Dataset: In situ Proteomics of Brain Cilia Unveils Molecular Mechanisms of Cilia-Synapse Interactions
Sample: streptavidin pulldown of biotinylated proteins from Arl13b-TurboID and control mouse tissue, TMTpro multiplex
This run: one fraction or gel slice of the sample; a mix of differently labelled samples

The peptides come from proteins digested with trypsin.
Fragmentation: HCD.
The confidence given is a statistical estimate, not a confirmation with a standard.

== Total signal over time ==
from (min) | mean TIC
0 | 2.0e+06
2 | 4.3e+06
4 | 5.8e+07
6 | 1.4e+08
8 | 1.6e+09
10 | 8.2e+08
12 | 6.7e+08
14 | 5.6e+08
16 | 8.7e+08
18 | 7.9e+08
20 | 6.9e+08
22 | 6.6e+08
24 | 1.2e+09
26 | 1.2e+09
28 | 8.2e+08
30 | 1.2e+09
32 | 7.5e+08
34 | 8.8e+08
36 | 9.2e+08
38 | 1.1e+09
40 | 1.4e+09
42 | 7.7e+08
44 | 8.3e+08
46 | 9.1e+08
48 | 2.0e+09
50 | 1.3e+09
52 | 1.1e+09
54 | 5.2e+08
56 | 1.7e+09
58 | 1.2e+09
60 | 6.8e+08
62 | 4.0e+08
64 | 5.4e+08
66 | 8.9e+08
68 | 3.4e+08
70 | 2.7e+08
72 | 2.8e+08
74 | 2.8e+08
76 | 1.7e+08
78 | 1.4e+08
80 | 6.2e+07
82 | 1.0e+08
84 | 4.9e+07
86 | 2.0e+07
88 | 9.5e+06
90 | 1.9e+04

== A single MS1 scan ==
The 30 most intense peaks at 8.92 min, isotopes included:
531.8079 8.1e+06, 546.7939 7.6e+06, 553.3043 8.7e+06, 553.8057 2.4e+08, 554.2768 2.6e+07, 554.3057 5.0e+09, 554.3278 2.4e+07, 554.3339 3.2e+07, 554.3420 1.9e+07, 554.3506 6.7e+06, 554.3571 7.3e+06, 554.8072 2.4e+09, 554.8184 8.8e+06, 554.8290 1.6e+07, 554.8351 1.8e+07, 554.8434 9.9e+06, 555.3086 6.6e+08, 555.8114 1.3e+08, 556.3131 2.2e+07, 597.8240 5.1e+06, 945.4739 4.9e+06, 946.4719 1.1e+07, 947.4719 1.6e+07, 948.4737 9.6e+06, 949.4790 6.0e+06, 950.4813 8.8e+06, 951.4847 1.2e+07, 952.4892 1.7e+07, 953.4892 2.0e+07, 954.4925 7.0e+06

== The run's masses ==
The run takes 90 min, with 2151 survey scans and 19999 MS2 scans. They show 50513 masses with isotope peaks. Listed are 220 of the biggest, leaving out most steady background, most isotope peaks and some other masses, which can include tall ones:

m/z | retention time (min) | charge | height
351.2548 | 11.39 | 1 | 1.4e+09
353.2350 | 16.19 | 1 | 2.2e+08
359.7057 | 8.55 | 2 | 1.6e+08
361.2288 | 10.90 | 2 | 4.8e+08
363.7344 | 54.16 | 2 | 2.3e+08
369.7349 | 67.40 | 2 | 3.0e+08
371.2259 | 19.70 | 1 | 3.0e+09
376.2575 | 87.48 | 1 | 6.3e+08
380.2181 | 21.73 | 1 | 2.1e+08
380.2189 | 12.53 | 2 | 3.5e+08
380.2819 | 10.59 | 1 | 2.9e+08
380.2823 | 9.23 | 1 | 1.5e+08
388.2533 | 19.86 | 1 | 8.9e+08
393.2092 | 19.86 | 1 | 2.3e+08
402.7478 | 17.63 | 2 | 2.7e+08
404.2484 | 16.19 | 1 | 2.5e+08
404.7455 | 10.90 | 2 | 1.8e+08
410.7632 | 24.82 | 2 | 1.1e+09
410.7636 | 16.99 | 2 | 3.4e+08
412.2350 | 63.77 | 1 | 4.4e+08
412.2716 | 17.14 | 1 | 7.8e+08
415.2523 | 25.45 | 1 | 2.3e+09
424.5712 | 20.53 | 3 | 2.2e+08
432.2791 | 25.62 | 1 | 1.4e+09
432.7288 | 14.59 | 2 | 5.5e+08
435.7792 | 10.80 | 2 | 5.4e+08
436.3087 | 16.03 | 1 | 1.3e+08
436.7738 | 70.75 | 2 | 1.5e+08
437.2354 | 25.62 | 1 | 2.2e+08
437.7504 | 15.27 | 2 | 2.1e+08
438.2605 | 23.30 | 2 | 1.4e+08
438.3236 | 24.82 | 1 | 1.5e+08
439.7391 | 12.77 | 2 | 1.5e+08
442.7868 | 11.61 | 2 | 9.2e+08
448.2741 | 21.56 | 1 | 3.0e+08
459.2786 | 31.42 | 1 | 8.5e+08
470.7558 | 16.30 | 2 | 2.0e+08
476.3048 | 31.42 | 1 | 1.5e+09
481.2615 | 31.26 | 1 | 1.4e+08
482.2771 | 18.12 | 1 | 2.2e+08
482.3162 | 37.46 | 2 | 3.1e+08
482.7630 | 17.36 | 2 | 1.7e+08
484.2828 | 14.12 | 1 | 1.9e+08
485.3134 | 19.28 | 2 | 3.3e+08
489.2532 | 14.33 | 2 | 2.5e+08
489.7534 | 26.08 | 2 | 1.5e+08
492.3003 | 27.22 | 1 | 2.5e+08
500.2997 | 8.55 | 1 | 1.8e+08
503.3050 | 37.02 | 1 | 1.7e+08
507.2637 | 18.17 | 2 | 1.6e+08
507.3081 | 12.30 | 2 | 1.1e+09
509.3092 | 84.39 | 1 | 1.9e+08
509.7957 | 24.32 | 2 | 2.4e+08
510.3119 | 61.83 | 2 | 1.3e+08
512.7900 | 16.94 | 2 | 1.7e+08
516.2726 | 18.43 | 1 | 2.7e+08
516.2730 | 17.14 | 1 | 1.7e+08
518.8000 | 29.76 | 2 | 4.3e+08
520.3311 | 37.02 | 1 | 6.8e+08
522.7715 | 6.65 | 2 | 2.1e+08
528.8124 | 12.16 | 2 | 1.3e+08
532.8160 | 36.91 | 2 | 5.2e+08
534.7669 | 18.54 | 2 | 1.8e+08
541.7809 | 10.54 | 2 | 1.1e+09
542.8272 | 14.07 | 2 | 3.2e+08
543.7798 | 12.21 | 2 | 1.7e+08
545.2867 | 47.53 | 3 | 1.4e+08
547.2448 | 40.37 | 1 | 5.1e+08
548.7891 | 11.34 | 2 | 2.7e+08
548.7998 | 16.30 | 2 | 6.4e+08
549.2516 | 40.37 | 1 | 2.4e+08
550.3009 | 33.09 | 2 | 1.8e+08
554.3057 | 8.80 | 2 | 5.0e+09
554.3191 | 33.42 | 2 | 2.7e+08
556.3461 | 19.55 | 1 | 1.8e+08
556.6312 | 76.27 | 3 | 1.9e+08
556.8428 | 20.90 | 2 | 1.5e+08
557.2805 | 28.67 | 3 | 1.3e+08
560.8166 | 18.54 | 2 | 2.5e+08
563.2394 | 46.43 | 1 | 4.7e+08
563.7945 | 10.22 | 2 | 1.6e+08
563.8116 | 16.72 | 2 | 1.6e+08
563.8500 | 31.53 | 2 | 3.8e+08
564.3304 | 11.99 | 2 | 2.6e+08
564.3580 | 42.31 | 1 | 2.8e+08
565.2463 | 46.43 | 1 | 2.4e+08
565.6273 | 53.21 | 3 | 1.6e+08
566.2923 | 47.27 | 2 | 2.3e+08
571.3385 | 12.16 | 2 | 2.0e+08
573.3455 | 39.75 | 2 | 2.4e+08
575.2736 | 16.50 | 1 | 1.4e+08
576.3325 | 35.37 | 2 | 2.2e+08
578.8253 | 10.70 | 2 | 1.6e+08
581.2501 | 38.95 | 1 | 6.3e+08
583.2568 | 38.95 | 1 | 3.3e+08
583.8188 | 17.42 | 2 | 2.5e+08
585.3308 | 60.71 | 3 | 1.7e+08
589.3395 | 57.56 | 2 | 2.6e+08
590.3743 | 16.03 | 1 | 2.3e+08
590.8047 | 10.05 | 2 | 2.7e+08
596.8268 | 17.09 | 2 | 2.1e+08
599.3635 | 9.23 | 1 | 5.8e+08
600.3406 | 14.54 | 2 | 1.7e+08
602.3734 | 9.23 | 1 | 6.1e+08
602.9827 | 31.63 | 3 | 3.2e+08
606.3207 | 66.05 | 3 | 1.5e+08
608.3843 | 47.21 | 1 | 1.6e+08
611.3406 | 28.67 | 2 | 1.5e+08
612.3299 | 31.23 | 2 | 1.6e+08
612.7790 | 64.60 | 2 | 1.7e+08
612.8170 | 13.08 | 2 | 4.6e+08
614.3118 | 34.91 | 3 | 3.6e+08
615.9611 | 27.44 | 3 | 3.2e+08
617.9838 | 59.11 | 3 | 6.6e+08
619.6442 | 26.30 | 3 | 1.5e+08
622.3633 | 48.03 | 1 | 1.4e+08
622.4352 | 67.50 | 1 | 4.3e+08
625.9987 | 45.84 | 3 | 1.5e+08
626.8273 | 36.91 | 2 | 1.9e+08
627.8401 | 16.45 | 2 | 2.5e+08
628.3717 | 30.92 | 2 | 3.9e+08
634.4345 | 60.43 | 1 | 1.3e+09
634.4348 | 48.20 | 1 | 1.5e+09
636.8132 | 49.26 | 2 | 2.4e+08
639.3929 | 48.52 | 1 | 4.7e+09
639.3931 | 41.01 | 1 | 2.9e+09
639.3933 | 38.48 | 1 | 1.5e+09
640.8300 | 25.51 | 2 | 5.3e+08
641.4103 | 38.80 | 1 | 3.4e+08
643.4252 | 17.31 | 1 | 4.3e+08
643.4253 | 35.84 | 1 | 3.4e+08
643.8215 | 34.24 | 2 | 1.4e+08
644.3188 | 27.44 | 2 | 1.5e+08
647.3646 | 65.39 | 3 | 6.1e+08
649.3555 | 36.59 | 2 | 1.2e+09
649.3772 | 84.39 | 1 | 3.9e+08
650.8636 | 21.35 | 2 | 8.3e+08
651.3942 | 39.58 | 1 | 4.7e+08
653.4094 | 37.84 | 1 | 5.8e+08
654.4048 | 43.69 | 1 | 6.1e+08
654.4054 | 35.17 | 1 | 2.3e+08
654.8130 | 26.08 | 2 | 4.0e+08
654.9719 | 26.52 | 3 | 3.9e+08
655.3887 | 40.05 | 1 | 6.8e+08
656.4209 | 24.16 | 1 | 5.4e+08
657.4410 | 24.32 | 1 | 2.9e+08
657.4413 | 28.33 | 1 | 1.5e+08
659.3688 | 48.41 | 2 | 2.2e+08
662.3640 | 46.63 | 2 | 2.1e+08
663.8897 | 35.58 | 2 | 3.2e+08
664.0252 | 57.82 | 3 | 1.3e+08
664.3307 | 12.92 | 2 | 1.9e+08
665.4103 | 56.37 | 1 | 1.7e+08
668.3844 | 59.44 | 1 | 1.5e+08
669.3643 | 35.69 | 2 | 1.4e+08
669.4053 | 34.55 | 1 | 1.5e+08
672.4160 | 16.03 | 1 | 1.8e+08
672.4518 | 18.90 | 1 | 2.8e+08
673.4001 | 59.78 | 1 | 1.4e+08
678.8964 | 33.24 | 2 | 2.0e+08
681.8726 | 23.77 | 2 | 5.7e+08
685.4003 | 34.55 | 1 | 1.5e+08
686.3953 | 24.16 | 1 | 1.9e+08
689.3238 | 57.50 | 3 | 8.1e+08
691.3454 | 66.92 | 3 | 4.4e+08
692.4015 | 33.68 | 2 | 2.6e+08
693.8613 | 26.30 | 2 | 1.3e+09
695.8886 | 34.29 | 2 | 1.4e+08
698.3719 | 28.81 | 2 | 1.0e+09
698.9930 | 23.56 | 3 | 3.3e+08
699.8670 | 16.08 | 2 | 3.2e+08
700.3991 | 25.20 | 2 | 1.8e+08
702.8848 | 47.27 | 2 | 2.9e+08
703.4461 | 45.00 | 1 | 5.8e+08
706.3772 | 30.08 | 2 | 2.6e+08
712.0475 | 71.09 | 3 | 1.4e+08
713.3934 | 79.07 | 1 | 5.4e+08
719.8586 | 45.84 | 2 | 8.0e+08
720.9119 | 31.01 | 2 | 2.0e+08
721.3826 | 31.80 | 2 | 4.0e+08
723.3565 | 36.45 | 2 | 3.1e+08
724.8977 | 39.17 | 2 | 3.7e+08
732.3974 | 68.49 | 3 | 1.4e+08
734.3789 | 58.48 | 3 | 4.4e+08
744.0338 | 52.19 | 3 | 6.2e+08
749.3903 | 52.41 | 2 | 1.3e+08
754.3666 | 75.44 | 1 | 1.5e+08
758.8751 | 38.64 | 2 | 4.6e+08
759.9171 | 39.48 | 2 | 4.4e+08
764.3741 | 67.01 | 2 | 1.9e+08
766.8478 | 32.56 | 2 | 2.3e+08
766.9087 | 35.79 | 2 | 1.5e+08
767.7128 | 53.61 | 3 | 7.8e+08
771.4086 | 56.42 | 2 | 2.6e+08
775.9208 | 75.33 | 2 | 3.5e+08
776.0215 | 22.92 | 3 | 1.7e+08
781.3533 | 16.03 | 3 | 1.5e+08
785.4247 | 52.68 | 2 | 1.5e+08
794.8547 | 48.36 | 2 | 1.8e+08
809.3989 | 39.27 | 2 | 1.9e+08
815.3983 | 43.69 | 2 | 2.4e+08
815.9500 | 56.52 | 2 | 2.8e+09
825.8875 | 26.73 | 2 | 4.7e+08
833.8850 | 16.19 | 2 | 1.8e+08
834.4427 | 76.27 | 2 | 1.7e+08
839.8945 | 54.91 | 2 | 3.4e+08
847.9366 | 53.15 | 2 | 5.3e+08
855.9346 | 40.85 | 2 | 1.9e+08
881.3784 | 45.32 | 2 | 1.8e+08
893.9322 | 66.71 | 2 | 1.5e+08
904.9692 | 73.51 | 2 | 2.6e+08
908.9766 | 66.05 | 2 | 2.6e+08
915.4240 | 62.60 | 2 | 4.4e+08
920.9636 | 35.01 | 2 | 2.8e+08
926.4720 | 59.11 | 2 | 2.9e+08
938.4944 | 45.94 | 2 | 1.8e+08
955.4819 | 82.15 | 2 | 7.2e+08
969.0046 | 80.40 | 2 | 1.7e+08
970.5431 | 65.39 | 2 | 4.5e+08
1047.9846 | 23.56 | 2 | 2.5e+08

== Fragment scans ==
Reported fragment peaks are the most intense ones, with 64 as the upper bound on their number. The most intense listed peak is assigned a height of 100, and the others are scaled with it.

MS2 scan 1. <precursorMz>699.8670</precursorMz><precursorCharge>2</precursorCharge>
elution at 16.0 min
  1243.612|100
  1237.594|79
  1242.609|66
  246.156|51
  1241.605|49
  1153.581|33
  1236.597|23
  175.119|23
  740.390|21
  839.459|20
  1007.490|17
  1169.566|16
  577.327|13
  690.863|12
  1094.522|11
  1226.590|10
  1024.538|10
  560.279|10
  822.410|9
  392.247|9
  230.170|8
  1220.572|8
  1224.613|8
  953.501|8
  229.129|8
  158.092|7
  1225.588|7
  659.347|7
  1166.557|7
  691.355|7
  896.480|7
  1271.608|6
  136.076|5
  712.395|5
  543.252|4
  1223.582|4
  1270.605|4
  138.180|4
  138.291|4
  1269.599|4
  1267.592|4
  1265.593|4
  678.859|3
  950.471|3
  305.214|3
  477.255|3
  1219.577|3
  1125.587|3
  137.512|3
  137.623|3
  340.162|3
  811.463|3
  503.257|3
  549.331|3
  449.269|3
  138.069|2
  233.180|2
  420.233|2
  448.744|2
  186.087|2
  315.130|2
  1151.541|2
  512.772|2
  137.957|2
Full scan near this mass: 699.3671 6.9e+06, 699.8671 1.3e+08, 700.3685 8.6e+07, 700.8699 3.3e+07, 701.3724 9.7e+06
Call: [TMTpro]-SGQYVGGAEAR
Confidence: very high
Protein: Streptavidin (P22629, Streptomyces avidinii), a common contaminant
Assigned peaks:
y2 246.156
b9 1153.581
y1 175.119
b4 740.390
b5 839.459
y10 1007.490
b3 577.327
precursor-H2O++ 690.863
b8 1024.538
y6 560.279
y8 822.410
b1 392.247
b10 1224.613
b7 953.501
y2-NH3 229.129
y1-NH3 158.092
y7 659.347
precursor-NH3++ 691.355
b6 896.480
Y immonium 136.076
a4 712.395
y6-NH3 543.252
y9 950.471
cleaved tag 305.214
a9 1125.587
a5 811.463
y5 503.257
a3 549.331
b2 449.269
int. GGA 186.087
int. GGAE 315.130

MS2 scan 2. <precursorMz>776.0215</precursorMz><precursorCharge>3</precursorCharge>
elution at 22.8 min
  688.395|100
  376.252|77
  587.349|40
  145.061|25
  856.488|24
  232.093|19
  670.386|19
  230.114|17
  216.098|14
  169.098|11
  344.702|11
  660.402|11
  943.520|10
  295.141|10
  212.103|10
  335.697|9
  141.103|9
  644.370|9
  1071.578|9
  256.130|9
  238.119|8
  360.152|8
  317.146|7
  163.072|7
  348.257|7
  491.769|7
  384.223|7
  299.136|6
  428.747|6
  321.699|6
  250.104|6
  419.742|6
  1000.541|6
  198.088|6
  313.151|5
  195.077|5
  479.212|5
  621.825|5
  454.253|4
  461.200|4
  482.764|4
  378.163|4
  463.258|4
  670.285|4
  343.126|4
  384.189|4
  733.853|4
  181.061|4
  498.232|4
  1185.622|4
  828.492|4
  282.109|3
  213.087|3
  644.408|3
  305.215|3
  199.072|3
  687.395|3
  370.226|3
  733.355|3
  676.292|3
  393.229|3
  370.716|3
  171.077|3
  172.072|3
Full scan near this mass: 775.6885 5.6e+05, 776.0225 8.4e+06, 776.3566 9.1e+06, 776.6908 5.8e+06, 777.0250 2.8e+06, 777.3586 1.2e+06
Call: [TMTpro]-APNTPASGANGDGSMSQTQSGS
Confidence: very high
Protein: Protease 1 (P15636, Achromobacter lyticus), a common contaminant
Assigned peaks:
b4 688.395
b1 376.252
b3 587.349
y2-H2O 145.061
b6 856.488
y3-H2O 232.093
b4-H2O 670.386
int. QT 230.114
int. NT 216.098
int. PA 169.098
a4 660.402
b7 943.520
int. PNT-H2O 295.141
int. PN 212.103
int. PA-CO 141.103
b9 1071.578
int. PAS 256.130
int. PAS-H2O 238.119
y4-H2O 360.152
int. SQT 317.146
y2 163.072
a1 348.257
int. SQT-H2O 299.136
y3 250.104
b8 1000.541
int. NT-H2O 198.088
int. PNT 313.151
y5 479.212
y5-H2O 461.200
y4 378.163
int. NTPA 384.189
int. PASGAN 498.232
b10 1185.622
a6 828.492
cleaved tag 305.215
y7-H2O 676.292
int. NG 172.072

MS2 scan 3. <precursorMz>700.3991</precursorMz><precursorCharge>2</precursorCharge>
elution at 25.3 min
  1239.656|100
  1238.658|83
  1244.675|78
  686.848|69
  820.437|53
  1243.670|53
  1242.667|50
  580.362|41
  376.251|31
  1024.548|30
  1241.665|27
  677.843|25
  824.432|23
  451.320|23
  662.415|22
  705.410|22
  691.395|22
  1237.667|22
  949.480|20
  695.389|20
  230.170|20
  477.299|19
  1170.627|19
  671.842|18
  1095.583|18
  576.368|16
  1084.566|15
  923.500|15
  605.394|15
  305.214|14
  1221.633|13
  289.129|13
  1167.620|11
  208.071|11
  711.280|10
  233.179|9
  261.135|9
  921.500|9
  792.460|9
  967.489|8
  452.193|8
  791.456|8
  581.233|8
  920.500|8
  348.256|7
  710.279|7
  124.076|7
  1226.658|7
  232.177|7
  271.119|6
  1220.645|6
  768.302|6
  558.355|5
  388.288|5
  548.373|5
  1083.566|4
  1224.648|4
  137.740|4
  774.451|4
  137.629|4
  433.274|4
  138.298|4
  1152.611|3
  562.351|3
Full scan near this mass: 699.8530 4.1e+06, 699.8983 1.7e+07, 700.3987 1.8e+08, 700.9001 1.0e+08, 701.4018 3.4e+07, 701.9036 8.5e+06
Call: [TMTpro]-ATVEDEK[TMTpro]
Confidence: very high
Protein: Heat shock cognate 71 kDa protein (Hspa8, P63017)
Assigned peaks:
b5 820.437
y2 580.362
b1 376.251
y6 1024.548
y4 824.432
y1 451.320
b4 705.410
precursor-H2O++ 691.395
b6 949.480
y3 695.389
b2 477.299
b3 576.368
y5 923.500
cleaved tag 305.214
a1 348.256
b3-H2O 558.355
a3 548.373
y2-H2O 562.351

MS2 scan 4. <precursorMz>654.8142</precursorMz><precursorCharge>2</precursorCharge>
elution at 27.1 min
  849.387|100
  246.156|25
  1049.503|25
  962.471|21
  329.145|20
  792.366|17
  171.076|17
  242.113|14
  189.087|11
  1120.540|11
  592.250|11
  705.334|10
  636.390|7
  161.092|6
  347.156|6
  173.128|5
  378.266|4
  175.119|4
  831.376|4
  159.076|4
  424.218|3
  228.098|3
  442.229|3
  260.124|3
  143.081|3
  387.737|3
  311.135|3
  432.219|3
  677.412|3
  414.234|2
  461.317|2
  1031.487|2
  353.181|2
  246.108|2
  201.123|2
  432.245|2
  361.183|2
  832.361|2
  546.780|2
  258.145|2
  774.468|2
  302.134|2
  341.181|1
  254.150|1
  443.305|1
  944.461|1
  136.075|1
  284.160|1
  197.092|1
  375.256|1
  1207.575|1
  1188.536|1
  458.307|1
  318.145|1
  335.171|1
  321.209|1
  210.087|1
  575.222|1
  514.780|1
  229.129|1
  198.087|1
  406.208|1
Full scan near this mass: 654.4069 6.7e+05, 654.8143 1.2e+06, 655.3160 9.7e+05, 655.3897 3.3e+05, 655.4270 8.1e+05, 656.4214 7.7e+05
Call: TSASIGSLC[Carbamidomethyl]ADAR
Confidence: very high
Protein: Myelin proteolipid protein (Plp1, P60202)
Assigned peaks:
y8 849.387
y2 246.156
y10 1049.503
y9 962.471
b4-H2O 329.145
y7 792.366
b2-H2O 171.076
b3-H2O 242.113
b2 189.087
y11 1120.540
y5 592.250
y6 705.334
a2 161.092
b4 347.156
int. SI-CO 173.128
y1 175.119
y8-H2O 831.376
int. SA 159.076
int. SAS-H2O 228.098
b5-H2O 442.229
b3 260.124
y4 432.219
y10-H2O 1031.487
int. SAS 246.108
int. SI 201.123
y3 361.183
y8-NH3 832.361
int. SIG 258.145
y9-H2O 944.461
y12 1207.575
y5-NH3 575.222
y2-NH3 229.129

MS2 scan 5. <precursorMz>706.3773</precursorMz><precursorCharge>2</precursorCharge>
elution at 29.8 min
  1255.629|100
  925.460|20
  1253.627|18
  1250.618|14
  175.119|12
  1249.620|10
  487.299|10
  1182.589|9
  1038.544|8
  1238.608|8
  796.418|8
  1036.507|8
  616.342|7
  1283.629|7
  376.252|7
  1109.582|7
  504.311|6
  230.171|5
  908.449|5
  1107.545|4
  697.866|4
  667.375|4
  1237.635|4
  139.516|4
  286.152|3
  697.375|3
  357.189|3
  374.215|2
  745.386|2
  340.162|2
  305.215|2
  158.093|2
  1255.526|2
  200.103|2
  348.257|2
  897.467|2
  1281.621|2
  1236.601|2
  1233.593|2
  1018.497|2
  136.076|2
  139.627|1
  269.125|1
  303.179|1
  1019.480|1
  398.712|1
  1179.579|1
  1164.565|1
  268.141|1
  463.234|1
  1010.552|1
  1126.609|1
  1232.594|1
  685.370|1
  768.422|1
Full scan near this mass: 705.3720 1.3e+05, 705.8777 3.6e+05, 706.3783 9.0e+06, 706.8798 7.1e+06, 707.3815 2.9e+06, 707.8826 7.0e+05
Call: [TMTpro]-AQYEEIAQR
Confidence: very high
Protein: Keratin, type II cytoskeletal 2 epidermal (KRT2, P35908, Homo sapiens) (or a close relative), a common contaminant
Assigned peaks:
b5 925.460
y1 175.119
y4 487.299
b6 1038.544
b4 796.418
y8 1036.507
y5 616.342
b1 376.252
b7 1109.582
b2 504.311
y7 908.449
precursor-NH3++ 697.866
b3 667.375
b8 1237.635
y2-NH3 286.152
precursor-H2O++ 697.375
y3-NH3 357.189
y3 374.215
y6 745.386
cleaved tag 305.215
y1-NH3 158.093
a1 348.257
a5 897.467
y8-H2O 1018.497
Y immonium 136.076
y2 303.179
y8-NH3 1019.480
a6 1010.552
a4 768.422

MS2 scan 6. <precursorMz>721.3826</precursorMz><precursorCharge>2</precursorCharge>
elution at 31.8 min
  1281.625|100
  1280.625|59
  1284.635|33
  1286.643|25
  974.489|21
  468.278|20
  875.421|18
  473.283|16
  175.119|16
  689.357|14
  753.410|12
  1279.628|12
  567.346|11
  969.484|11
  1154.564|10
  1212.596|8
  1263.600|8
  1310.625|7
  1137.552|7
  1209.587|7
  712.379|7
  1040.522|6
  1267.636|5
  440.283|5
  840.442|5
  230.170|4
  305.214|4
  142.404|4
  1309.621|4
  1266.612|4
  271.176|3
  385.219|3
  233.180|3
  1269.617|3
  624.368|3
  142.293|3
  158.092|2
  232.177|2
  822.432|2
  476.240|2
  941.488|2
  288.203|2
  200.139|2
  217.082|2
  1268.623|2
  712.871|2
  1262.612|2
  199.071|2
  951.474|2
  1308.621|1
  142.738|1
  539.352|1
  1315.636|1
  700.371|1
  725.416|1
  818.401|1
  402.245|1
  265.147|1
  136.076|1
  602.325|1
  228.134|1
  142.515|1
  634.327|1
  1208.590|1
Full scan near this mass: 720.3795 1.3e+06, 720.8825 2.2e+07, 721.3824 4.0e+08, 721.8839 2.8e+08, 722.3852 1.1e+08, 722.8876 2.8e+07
Call: [TMTpro]-YVGESEANIR
Confidence: very high
Protein: Vesicle-fusing ATPase (Nsf, P46460)
Assigned peaks:
y9 974.489
b1 468.278
y8 875.421
y4 473.283
y1 175.119
y6 689.357
b4 753.410
b2 567.346
b6 969.484
b8 1154.564
precursor-H2O++ 712.379
b7 1040.522
a1 440.283
b5 840.442
cleaved tag 305.214
y2-NH3 271.176
y3-NH3 385.219
b3 624.368
y1-NH3 158.092
b5-H2O 822.432
a6 941.488
y2 288.203
int. NI-CO 200.139
int. ES 217.082
precursor-NH3++ 712.871
int. ES-H2O 199.071
b6-H2O 951.474
a2 539.352
a4 725.416
y7 818.401
y3 402.245
Y immonium 136.076
y5 602.325
int. NI 228.134

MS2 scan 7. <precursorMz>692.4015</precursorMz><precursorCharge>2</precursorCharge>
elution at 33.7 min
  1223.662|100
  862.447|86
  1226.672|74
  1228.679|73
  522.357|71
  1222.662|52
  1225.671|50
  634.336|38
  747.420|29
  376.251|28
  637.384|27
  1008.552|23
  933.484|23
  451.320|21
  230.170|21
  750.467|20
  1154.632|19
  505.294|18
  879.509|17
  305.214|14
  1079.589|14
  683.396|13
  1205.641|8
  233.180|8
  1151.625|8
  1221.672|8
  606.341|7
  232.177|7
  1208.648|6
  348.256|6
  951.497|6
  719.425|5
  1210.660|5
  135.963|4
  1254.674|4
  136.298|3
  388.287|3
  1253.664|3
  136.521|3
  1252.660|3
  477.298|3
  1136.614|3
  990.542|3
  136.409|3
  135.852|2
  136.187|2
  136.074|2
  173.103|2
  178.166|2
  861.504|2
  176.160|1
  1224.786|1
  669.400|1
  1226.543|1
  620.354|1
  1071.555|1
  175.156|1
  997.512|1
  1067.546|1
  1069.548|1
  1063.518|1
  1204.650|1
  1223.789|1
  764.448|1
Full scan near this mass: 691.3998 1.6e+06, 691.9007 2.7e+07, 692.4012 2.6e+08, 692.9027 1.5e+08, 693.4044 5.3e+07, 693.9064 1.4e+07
Call: [TMTpro]-AEEIDAK[TMTpro]
Confidence: very high
Protein: V-type proton ATPase subunit E 1 (Atp6v1e1, P50518) (or a close relative)
Assigned peaks:
b5 862.447
y2 522.357
b3 634.336
b4 747.420
b1 376.251
y3 637.384
y6 1008.552
b6 933.484
y1 451.320
y4 750.467
b2 505.294
y5 879.509
cleaved tag 305.214
precursor-H2O++ 683.396
a3 606.341
a1 348.256
a4 719.425
a2 477.298
y6-H2O 990.542
y5-H2O 861.504
y3-NH3 620.354

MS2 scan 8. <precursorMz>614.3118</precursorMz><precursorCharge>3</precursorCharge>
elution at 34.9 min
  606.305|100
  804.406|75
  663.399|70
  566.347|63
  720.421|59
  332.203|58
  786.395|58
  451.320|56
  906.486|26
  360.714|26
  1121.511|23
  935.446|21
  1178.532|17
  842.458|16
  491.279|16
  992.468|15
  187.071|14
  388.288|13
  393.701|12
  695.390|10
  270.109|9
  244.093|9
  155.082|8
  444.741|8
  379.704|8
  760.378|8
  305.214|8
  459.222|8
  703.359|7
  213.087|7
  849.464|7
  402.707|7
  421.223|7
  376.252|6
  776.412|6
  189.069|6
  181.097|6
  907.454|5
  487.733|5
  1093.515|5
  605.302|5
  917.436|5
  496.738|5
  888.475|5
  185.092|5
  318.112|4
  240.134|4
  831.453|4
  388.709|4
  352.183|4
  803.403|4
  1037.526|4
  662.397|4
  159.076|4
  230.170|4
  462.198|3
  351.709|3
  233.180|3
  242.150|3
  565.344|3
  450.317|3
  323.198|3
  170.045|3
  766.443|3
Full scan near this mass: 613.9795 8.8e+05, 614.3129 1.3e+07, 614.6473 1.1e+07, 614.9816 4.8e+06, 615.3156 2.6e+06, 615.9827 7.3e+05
Call: [TMTpro]-ADDPTMGEGPDK[TMTpro]
Confidence: very high
Protein: Syntaxin-binding protein 1 (Stxbp1, O08599)
Assigned peaks:
b3 606.305
b5 804.406
y3 663.399
y2 566.347
y4 720.421
y3++ 332.203
b5-H2O 786.395
y1 451.320
y6 906.486
y4++ 360.714
b8 1121.511
b6 935.446
b9 1178.532
b2 491.279
b7 992.468
int. GE 187.071
int. GPD 270.109
int. GEG 244.093
int. GP 155.082
y6-H2O++ 444.741
cleaved tag 305.214
b4 703.359
int. DP 213.087
y5 849.464
b1 376.252
a5 776.412
int. MG 189.069
a6 907.454
a8 1093.515
b6-H2O 917.436
y6-H2O 888.475
int. DP-CO 185.092
int. MGE 318.112
y5-H2O 831.453
y7 1037.526
int. GE-CO 159.076
y4-H2O++ 351.709
y3-H2O++ 323.198

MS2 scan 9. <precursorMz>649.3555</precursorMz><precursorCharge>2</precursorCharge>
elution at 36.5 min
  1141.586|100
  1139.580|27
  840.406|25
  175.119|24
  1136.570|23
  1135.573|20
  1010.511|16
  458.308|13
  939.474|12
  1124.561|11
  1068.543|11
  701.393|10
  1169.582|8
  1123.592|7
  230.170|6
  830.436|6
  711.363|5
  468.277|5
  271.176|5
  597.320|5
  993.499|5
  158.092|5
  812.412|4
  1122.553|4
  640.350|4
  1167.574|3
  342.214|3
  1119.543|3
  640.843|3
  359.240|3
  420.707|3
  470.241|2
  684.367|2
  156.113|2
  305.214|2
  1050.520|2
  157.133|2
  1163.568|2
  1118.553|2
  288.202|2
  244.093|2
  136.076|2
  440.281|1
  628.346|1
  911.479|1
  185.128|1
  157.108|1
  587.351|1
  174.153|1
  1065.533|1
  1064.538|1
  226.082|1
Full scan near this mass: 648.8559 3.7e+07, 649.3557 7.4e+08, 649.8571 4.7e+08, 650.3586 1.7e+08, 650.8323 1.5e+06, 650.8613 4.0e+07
Call: [TMTpro]-YENEVALR
Confidence: very high
Protein: Keratin, type I cytoskeletal 10 (KRT10, P13645, Homo sapiens) (or a close relative), a common contaminant
Assigned peaks:
b4 840.406
y1 175.119
b6 1010.511
y4 458.308
b5 939.474
y6 701.393
b7 1123.592
y7 830.436
b3 711.363
b1 468.277
y2-NH3 271.176
b2 597.320
y1-NH3 158.092
a4 812.412
precursor-H2O++ 640.350
y3-NH3 342.214
precursor-NH3++ 640.843
y3 359.240
y6-NH3 684.367
cleaved tag 305.214
int. AL-CO 157.133
y2 288.202
int. EN 244.093
Y immonium 136.076
a1 440.281
a5 911.479
int. AL 185.128
y1-H2O 157.108
y5 587.351
int. EN-H2O 226.082

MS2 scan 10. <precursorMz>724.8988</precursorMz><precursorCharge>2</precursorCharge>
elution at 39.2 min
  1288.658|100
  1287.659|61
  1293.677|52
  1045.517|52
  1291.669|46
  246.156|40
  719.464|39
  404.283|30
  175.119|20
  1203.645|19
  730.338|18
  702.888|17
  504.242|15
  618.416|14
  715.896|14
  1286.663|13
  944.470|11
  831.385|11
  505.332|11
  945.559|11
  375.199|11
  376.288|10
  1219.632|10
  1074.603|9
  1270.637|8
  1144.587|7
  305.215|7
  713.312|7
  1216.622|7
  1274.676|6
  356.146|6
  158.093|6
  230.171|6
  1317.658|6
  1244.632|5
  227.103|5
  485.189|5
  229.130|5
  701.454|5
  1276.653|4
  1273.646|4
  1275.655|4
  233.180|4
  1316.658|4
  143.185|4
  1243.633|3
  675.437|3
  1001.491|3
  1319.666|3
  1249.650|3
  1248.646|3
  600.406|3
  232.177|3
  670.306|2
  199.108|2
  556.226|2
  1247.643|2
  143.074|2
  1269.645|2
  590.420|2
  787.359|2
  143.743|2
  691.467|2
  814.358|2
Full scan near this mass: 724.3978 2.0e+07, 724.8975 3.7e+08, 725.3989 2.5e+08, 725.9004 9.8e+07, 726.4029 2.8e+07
Call: [TMTpro]-VTLTPEEEAR
Confidence: very high
Protein: L-lactate dehydrogenase A chain (Ldha, P06151)
Assigned peaks:
y9 1045.517
y2 246.156
b4 719.464
b1 404.283
y1 175.119
b8 1203.645
y6 730.338
y4 504.242
b3 618.416
precursor-H2O++ 715.896
y8 944.470
y7 831.385
b2 505.332
b6 945.559
y3 375.199
a1 376.288
b7 1074.603
cleaved tag 305.215
y6-NH3 713.312
b9 1274.676
int. PEE 356.146
y1-NH3 158.093
int. PE 227.103
int. PEEE 485.189
y2-NH3 229.130
b4-H2O 701.454
b3-H2O 600.406
int. TP 199.108
int. PEEEA 556.226
a3 590.420
a4 691.467
y7-NH3 814.358

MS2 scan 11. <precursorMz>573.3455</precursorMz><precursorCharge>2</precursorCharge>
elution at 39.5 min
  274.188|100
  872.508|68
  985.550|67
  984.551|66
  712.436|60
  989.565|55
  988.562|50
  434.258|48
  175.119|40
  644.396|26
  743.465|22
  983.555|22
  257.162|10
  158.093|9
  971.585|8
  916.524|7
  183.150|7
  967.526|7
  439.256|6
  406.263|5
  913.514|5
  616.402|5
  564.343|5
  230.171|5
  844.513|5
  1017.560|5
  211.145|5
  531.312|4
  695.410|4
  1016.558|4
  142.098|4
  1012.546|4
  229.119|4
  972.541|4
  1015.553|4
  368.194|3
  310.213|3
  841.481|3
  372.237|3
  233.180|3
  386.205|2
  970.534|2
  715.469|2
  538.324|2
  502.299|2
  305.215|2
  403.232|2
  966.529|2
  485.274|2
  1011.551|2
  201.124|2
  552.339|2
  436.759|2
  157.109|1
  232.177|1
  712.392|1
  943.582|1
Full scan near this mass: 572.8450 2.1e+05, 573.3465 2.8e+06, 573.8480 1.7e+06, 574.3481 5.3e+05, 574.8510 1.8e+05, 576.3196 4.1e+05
Call: [TMTpro]-EPIVEVR
Confidence: very high
Protein: Neural cell adhesion molecule 1 (Ncam1, P13595)
Assigned peaks:
y2 274.188
b5 872.508
y6 712.436
b1 434.258
y1 175.119
b3 644.396
b4 743.465
y2-NH3 257.162
y1-NH3 158.093
b6 971.585
int. PI-CO 183.150
int. PIVE 439.256
a1 406.263
a3 616.402
precursor-H2O++ 564.343
a5 844.513
int. PI 211.145
b2 531.312
y6-NH3 695.410
int. VE 229.119
int. PIV 310.213
y3-NH3 386.205
a4 715.469
int. PIVEV 538.324
y4 502.299
cleaved tag 305.215
y3 403.232
y4-NH3 485.274
int. VE-CO 201.124
y1-H2O 157.109
a6 943.582

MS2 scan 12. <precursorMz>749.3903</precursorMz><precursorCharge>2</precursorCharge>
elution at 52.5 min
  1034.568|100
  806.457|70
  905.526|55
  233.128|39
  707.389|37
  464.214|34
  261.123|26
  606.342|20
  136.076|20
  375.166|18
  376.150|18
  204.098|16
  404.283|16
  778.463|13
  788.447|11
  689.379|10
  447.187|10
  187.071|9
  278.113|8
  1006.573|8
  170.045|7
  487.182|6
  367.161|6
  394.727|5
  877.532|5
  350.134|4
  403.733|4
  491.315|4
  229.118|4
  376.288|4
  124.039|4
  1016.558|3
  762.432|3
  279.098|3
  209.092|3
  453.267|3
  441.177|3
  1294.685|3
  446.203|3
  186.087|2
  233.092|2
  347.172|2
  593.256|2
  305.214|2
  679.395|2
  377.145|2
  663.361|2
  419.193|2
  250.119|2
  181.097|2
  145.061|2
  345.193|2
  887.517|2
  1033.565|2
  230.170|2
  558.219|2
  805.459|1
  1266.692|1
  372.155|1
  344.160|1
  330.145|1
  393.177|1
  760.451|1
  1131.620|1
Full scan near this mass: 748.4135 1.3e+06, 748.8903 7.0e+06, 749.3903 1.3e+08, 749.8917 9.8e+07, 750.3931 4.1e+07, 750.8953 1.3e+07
Call: [TMTpro]-VSDTVVEPYNA
Confidence: very high
Protein: Tubulin beta-4A chain (Tubb4a, Q9D6F9) (or a close relative)
Assigned peaks:
b7 1034.568
b5 806.457
b6 905.526
int. PY-CO 233.128
b4 707.389
y4 464.214
int. PY 261.123
b3 606.342
Y immonium 136.076
int. PYN 375.166
y2 204.098
b1 404.283
a5 778.463
b5-H2O 788.447
b4-H2O 689.379
y4-NH3 447.187
y2-NH3 187.071
int. YN 278.113
a7 1006.573
y3 367.161
a6 877.532
y3-NH3 350.134
b2 491.315
int. VE 229.118
a1 376.288
b7-H2O 1016.558
b9 1294.685
y4-H2O 446.203
y2-H2O 186.087
y5 593.256
cleaved tag 305.214
a4 679.395
int. YN-CO 250.119
b6-H2O 887.517
a9 1266.692
b8 1131.620

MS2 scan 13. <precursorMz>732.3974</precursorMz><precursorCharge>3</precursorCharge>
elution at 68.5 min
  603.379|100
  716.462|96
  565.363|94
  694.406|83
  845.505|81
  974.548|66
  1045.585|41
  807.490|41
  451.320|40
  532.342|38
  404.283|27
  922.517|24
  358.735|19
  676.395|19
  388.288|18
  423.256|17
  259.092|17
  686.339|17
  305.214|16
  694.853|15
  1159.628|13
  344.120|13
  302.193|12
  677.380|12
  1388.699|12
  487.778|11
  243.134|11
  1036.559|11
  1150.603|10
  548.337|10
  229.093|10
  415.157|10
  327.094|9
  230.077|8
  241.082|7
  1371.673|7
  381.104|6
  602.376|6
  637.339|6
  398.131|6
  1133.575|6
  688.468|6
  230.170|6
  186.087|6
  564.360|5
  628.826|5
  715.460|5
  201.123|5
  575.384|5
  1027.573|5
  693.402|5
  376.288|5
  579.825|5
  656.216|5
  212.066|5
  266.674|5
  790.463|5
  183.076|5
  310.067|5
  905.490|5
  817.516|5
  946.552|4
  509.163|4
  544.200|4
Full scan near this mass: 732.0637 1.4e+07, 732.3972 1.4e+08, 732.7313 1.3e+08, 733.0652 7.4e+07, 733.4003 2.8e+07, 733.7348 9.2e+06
Call: [TMTpro]-VQALEEANNDLENK[TMTpro]
Confidence: very high
Protein: Keratin, type I cytoskeletal 9 (KRT9, P35527, Homo sapiens) (or a close relative), a common contaminant
Assigned peaks:
b3 603.379
b4 716.462
y2 565.363
y3 694.406
b5 845.505
b6 974.548
b7 1045.585
y4 807.490
y1 451.320
b2 532.342
b1 404.283
y5 922.517
y3-H2O 676.395
int. EE 259.092
cleaved tag 305.214
b8 1159.628
int. NND 344.120
y3-NH3 677.380
b10 1388.699
int. LE 243.134
y6 1036.559
y7 1150.603
y2-NH3 548.337
int. NN 229.093
int. ANND 415.157
int. ND 230.077
int. EE-H2O 241.082
b10-NH3 1371.673
y7-NH3 1133.575
a4 688.468
int. AN 186.087
a3 575.384
b7-H2O 1027.573
a1 376.288
y4-NH3 790.463
y5-NH3 905.490
a5 817.516
a6 946.552

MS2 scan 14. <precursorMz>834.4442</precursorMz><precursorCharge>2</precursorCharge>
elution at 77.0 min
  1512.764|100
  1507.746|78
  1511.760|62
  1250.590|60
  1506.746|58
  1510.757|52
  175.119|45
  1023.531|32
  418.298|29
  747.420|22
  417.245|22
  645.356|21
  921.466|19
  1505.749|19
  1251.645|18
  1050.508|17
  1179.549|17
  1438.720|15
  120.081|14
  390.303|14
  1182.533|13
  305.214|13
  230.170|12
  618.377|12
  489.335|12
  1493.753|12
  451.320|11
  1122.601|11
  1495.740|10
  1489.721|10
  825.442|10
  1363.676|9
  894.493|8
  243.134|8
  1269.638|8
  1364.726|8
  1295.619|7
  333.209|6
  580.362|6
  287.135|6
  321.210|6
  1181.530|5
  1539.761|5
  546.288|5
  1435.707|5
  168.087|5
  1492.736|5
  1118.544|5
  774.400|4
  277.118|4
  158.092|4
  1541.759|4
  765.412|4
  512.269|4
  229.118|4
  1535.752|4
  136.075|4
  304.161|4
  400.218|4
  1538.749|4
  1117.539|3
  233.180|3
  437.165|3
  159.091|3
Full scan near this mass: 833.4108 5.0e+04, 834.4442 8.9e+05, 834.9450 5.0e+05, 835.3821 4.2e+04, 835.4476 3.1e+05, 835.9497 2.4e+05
Call: [TMTpro]-IAEEFEVELER
Confidence: very high
Protein: Pyruvate carboxylase, mitochondrial (Pc, Q05920)
Assigned peaks:
y10 1250.590
y1 175.119
b6 1023.531
b1 418.298
b4 747.420
y3 417.245
y5 645.356
y7 921.466
b8 1251.645
y8 1050.508
y9 1179.549
F immonium 120.081
a1 390.303
cleaved tag 305.214
b3 618.377
b2 489.335
b7 1122.601
precursor-H2O++ 825.442
b5 894.493
int. EL 243.134
b9 1364.726
y2-NH3 287.135
y4 546.288
y6 774.400
int. EF 277.118
y1-NH3 158.092
int. EV 229.118
y2 304.161
y3-NH3 400.218

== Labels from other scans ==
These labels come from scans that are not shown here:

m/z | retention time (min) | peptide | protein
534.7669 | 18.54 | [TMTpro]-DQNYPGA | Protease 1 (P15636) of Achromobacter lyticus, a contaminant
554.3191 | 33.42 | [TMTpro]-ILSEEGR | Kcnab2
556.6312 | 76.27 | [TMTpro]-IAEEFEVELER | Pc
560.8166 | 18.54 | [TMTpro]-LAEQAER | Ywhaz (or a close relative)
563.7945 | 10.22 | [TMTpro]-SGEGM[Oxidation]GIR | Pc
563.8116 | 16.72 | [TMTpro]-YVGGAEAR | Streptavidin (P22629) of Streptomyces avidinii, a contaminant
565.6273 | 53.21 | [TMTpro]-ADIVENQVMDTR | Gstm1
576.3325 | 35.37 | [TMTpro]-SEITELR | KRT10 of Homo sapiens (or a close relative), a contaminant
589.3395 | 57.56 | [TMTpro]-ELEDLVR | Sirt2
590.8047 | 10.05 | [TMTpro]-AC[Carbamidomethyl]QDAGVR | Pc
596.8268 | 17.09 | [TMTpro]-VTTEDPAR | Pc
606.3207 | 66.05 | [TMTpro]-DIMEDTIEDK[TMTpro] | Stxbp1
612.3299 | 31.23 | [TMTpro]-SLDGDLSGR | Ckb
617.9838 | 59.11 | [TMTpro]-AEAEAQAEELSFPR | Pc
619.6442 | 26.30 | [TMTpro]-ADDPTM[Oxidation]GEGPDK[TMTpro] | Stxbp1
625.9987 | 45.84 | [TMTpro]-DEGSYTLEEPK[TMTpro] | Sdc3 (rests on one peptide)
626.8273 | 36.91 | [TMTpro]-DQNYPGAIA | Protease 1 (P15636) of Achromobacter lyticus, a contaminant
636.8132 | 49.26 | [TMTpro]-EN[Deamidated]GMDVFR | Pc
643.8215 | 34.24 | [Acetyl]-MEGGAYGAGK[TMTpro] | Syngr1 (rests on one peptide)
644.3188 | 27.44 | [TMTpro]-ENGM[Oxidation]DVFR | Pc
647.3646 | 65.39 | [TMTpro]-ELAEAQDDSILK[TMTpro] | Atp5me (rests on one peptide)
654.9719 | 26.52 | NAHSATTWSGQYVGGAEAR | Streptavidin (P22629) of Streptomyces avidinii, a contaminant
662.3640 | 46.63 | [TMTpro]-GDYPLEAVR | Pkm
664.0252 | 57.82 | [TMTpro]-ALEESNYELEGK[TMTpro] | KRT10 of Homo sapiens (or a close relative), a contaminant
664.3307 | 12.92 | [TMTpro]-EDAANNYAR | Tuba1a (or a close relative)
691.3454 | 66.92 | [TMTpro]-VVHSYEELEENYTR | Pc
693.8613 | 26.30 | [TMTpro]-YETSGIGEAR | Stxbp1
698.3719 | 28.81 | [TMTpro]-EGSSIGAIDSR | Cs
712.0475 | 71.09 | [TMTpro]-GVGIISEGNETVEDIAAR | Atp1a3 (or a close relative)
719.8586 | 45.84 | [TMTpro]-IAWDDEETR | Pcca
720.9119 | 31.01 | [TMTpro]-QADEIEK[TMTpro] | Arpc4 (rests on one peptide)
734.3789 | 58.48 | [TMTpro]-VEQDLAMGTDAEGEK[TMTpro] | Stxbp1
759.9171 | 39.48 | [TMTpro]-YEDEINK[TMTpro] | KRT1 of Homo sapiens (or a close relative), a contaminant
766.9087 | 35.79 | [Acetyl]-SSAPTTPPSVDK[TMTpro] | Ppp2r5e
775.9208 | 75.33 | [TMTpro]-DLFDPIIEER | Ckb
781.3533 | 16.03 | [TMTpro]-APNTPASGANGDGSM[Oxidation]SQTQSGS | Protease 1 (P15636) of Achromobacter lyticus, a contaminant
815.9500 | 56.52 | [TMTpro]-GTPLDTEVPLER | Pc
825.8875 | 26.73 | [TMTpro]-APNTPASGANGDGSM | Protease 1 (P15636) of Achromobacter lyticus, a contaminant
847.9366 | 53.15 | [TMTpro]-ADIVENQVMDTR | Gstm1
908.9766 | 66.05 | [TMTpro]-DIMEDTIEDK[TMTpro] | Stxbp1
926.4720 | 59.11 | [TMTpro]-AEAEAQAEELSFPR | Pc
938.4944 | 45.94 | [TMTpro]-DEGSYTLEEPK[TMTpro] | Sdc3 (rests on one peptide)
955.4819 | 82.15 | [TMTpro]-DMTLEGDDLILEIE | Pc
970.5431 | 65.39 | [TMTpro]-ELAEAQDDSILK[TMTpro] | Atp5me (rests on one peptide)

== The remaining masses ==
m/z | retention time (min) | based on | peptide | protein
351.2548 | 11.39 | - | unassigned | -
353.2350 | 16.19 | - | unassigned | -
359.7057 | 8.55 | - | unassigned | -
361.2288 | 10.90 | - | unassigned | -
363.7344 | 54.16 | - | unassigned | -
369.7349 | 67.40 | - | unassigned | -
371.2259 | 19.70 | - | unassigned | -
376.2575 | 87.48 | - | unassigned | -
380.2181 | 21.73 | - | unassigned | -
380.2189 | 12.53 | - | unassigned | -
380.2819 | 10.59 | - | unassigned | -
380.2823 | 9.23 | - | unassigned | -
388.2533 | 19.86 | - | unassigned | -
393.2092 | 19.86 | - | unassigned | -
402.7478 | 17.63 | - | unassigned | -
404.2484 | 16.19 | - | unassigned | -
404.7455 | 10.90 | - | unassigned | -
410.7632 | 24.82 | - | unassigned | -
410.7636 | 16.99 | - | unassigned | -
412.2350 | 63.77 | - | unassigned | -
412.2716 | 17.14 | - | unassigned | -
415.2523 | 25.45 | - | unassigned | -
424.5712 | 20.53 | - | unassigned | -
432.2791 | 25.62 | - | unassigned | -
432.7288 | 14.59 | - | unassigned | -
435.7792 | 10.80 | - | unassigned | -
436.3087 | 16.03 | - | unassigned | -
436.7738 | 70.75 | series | probably a PEG-type polymer or detergent, one of a series with steps of C2H4O | -
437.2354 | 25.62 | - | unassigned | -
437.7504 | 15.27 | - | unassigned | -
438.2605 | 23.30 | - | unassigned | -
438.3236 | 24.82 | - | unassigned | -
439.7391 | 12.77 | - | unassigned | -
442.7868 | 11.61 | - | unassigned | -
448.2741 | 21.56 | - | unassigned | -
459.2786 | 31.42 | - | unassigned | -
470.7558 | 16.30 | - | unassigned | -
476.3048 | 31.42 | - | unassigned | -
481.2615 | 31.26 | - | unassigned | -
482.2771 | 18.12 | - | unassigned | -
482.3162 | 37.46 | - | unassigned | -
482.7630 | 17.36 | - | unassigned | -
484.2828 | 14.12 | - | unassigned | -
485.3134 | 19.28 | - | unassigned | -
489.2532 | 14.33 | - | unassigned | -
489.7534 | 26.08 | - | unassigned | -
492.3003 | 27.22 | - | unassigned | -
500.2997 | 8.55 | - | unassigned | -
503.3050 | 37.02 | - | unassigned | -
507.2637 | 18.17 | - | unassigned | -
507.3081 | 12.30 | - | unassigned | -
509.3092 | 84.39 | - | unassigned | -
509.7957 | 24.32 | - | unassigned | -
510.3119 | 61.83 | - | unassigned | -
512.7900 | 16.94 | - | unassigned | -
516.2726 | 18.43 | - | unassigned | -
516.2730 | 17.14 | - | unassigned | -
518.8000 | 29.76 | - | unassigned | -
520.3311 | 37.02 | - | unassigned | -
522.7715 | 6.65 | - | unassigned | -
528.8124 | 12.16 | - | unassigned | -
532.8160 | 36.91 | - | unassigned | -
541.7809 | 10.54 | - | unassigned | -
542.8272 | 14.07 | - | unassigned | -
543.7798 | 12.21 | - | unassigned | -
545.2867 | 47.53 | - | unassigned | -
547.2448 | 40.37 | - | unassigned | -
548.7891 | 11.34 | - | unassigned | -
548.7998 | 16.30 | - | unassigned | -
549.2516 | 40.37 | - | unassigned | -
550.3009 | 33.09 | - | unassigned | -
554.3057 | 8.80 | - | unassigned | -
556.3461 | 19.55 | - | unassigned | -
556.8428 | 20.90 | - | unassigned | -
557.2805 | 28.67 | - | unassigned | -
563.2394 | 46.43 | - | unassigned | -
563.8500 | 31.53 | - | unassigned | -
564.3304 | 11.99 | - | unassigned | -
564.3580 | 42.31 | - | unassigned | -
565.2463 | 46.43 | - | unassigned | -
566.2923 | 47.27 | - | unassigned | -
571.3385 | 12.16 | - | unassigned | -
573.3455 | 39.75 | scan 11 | [TMTpro]-EPIVEVR | Ncam1
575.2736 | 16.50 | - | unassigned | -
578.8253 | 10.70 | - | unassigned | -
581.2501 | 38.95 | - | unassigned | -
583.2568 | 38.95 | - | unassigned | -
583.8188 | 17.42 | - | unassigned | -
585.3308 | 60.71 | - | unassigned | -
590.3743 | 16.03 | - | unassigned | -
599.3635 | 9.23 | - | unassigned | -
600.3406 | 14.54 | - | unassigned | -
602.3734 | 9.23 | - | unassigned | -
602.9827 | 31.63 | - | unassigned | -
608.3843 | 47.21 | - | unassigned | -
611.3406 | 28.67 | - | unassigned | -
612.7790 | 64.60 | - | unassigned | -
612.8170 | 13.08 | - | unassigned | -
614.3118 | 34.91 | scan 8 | [TMTpro]-ADDPTMGEGPDK[TMTpro] | Stxbp1
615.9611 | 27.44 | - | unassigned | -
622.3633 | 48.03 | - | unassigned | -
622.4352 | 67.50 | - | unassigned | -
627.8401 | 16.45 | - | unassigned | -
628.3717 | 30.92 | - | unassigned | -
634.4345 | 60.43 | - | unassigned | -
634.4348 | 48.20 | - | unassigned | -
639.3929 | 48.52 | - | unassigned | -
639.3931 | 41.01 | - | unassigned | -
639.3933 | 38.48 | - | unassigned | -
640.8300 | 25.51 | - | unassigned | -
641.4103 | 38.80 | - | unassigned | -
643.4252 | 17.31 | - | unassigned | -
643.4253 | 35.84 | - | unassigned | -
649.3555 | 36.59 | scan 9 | [TMTpro]-YENEVALR | KRT10 of Homo sapiens (or a close relative), a contaminant
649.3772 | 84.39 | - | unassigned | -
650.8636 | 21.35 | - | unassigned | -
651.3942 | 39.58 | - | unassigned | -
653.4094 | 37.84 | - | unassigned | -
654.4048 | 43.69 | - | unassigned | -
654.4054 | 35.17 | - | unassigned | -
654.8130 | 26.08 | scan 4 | TSASIGSLC[Carbamidomethyl]ADAR | Plp1
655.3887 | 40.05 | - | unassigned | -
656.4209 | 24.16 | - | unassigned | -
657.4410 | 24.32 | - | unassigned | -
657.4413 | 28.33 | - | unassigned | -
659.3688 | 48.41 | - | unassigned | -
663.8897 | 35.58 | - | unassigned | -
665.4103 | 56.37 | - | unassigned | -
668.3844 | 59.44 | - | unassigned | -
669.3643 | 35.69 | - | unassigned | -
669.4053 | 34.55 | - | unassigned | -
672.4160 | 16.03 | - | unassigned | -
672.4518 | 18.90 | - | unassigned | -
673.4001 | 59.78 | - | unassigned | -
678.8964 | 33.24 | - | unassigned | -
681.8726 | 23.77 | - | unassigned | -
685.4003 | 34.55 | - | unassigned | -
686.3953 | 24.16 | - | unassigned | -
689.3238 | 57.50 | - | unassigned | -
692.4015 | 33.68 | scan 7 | [TMTpro]-AEEIDAK[TMTpro] | Atp6v1e1 (or a close relative)
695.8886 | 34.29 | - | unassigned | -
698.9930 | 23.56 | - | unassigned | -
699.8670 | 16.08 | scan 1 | [TMTpro]-SGQYVGGAEAR | Streptavidin (P22629) of Streptomyces avidinii, a contaminant
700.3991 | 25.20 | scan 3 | [TMTpro]-ATVEDEK[TMTpro] | Hspa8
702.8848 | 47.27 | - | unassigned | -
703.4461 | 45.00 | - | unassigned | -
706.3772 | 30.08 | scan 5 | [TMTpro]-AQYEEIAQR | KRT2 of Homo sapiens (or a close relative), a contaminant
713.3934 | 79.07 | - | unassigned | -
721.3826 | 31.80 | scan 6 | [TMTpro]-YVGESEANIR | Nsf
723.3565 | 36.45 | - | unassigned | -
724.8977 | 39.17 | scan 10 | [TMTpro]-VTLTPEEEAR | Ldha
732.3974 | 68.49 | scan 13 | [TMTpro]-VQALEEANNDLENK[TMTpro] | KRT9 of Homo sapiens (or a close relative), a contaminant
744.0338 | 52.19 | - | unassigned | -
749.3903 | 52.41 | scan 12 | [TMTpro]-VSDTVVEPYNA | Tubb4a (or a close relative)
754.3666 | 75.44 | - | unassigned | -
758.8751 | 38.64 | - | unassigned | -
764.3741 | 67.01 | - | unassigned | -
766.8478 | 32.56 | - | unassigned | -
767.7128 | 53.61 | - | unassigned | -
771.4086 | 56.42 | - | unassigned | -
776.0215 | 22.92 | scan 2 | [TMTpro]-APNTPASGANGDGSMSQTQSGS | Protease 1 (P15636) of Achromobacter lyticus, a contaminant
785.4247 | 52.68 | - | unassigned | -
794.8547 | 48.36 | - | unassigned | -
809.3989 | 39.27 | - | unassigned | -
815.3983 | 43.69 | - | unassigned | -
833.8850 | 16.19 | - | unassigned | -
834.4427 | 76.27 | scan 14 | [TMTpro]-IAEEFEVELER | Pc
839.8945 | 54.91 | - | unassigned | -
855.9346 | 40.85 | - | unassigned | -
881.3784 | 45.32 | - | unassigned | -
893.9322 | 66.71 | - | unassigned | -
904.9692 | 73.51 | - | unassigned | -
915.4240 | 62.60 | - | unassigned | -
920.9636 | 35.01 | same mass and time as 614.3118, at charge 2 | [TMTpro]-ADDPTMGEGPDK[TMTpro] | Stxbp1
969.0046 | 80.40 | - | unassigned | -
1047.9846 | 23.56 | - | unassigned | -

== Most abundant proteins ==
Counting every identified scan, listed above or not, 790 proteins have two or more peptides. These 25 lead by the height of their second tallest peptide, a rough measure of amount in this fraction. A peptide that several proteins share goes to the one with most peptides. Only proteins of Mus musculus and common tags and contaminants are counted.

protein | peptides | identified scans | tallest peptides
Pyruvate carboxylase, mitochondrial (Pc, Q05920) | 54 | 98 | 2.8e+09 7.2e+08 6.6e+08
Syntaxin-binding protein 1 (Stxbp1, O08599) | 25 | 49 | 1.3e+09 4.4e+08 3.6e+08
Keratin, type I cytoskeletal 10 (KRT10, P13645, Homo sapiens), a common contaminant | 23 | 41 | 1.2e+09 4.3e+08 2.2e+08
Streptavidin (P22629, Streptomyces avidinii), a common contaminant | 11 | 24 | 3.9e+08 3.2e+08 1.6e+08
Citrate synthase, mitochondrial (Cs, Q9CZU6) | 11 | 17 | 1.0e+09 2.3e+08 6.5e+07
Protease 1 (P15636, Achromobacter lyticus), a common contaminant | 22 | 42 | 4.7e+08 1.9e+08 1.8e+08
Creatine kinase B-type (Ckb, Q04447) | 8 | 13 | 3.5e+08 1.6e+08 2.6e+07
Voltage-gated potassium channel subunit beta-2 (Kcnab2, P62482) | 5 | 7 | 2.7e+08 1.6e+08 7.8e+06
Keratin, type I cytoskeletal 9 (KRT9, P35527, Homo sapiens), a common contaminant | 19 | 36 | 1.4e+08 1.1e+08 5.9e+07
Tubulin alpha-1A chain (Tuba1a, P68369) (or a close relative) | 13 | 20 | 1.9e+08 1.1e+08 7.5e+07
Heat shock cognate 71 kDa protein (Hspa8, P63017) | 9 | 12 | 1.8e+08 9.8e+07 5.3e+07
Dynamin-1 (Dnm1, P39053) | 15 | 27 | 1.1e+08 9.2e+07 8.0e+07
Vesicle-fusing ATPase (Nsf, P46460) | 13 | 21 | 4.0e+08 9.0e+07 4.6e+07
Actin, cytoplasmic 2 (Actg1, P63260) | 8 | 10 | 2.6e+08 9.0e+07 3.8e+07
Keratin, type II cytoskeletal 1 (KRT1, P04264, Homo sapiens), a common contaminant | 25 | 35 | 4.4e+08 8.6e+07 7.7e+07
Sodium/potassium-transporting ATPase subunit alpha-3 (Atp1a3, Q6PIC6) | 16 | 28 | 1.4e+08 8.3e+07 3.9e+07
Tubulin alpha-4A chain (Tuba4a, P68368) | 3 | 5 | 8.8e+08 7.4e+07 1.0e+07
Ryanodine receptor 2 (Ryr2, E9Q401) | 34 | 44 | 1.0e+08 6.4e+07 2.8e+07
Unconventional myosin-Va (Myo5a, Q99104) | 11 | 11 | 7.5e+07 6.2e+07 3.8e+07
Excitatory amino acid transporter 2 (Slc1a2, P43006) | 8 | 13 | 1.1e+08 6.0e+07 4.4e+07
Keratin, type II cytoskeletal 2 epidermal (KRT2, P35908, Homo sapiens), a common contaminant | 17 | 20 | 2.6e+08 5.8e+07 2.2e+07
Glucose-6-phosphate isomerase (Gpi, P06745) | 3 | 5 | 1.1e+08 5.4e+07 2.0e+06
Eukaryotic translation initiation factor 3 subunit A (Eif3a, P23116) | 19 | 23 | 7.5e+07 5.3e+07 4.0e+07
Ankyrin-2 (Ank2, Q8C8R3) | 12 | 13 | 8.0e+07 5.3e+07 1.6e+07
Leucine-rich PPR motif-containing protein, mitochondrial (Lrpprc, Q6PB66) | 20 | 28 | 5.8e+07 4.9e+07 4.2e+07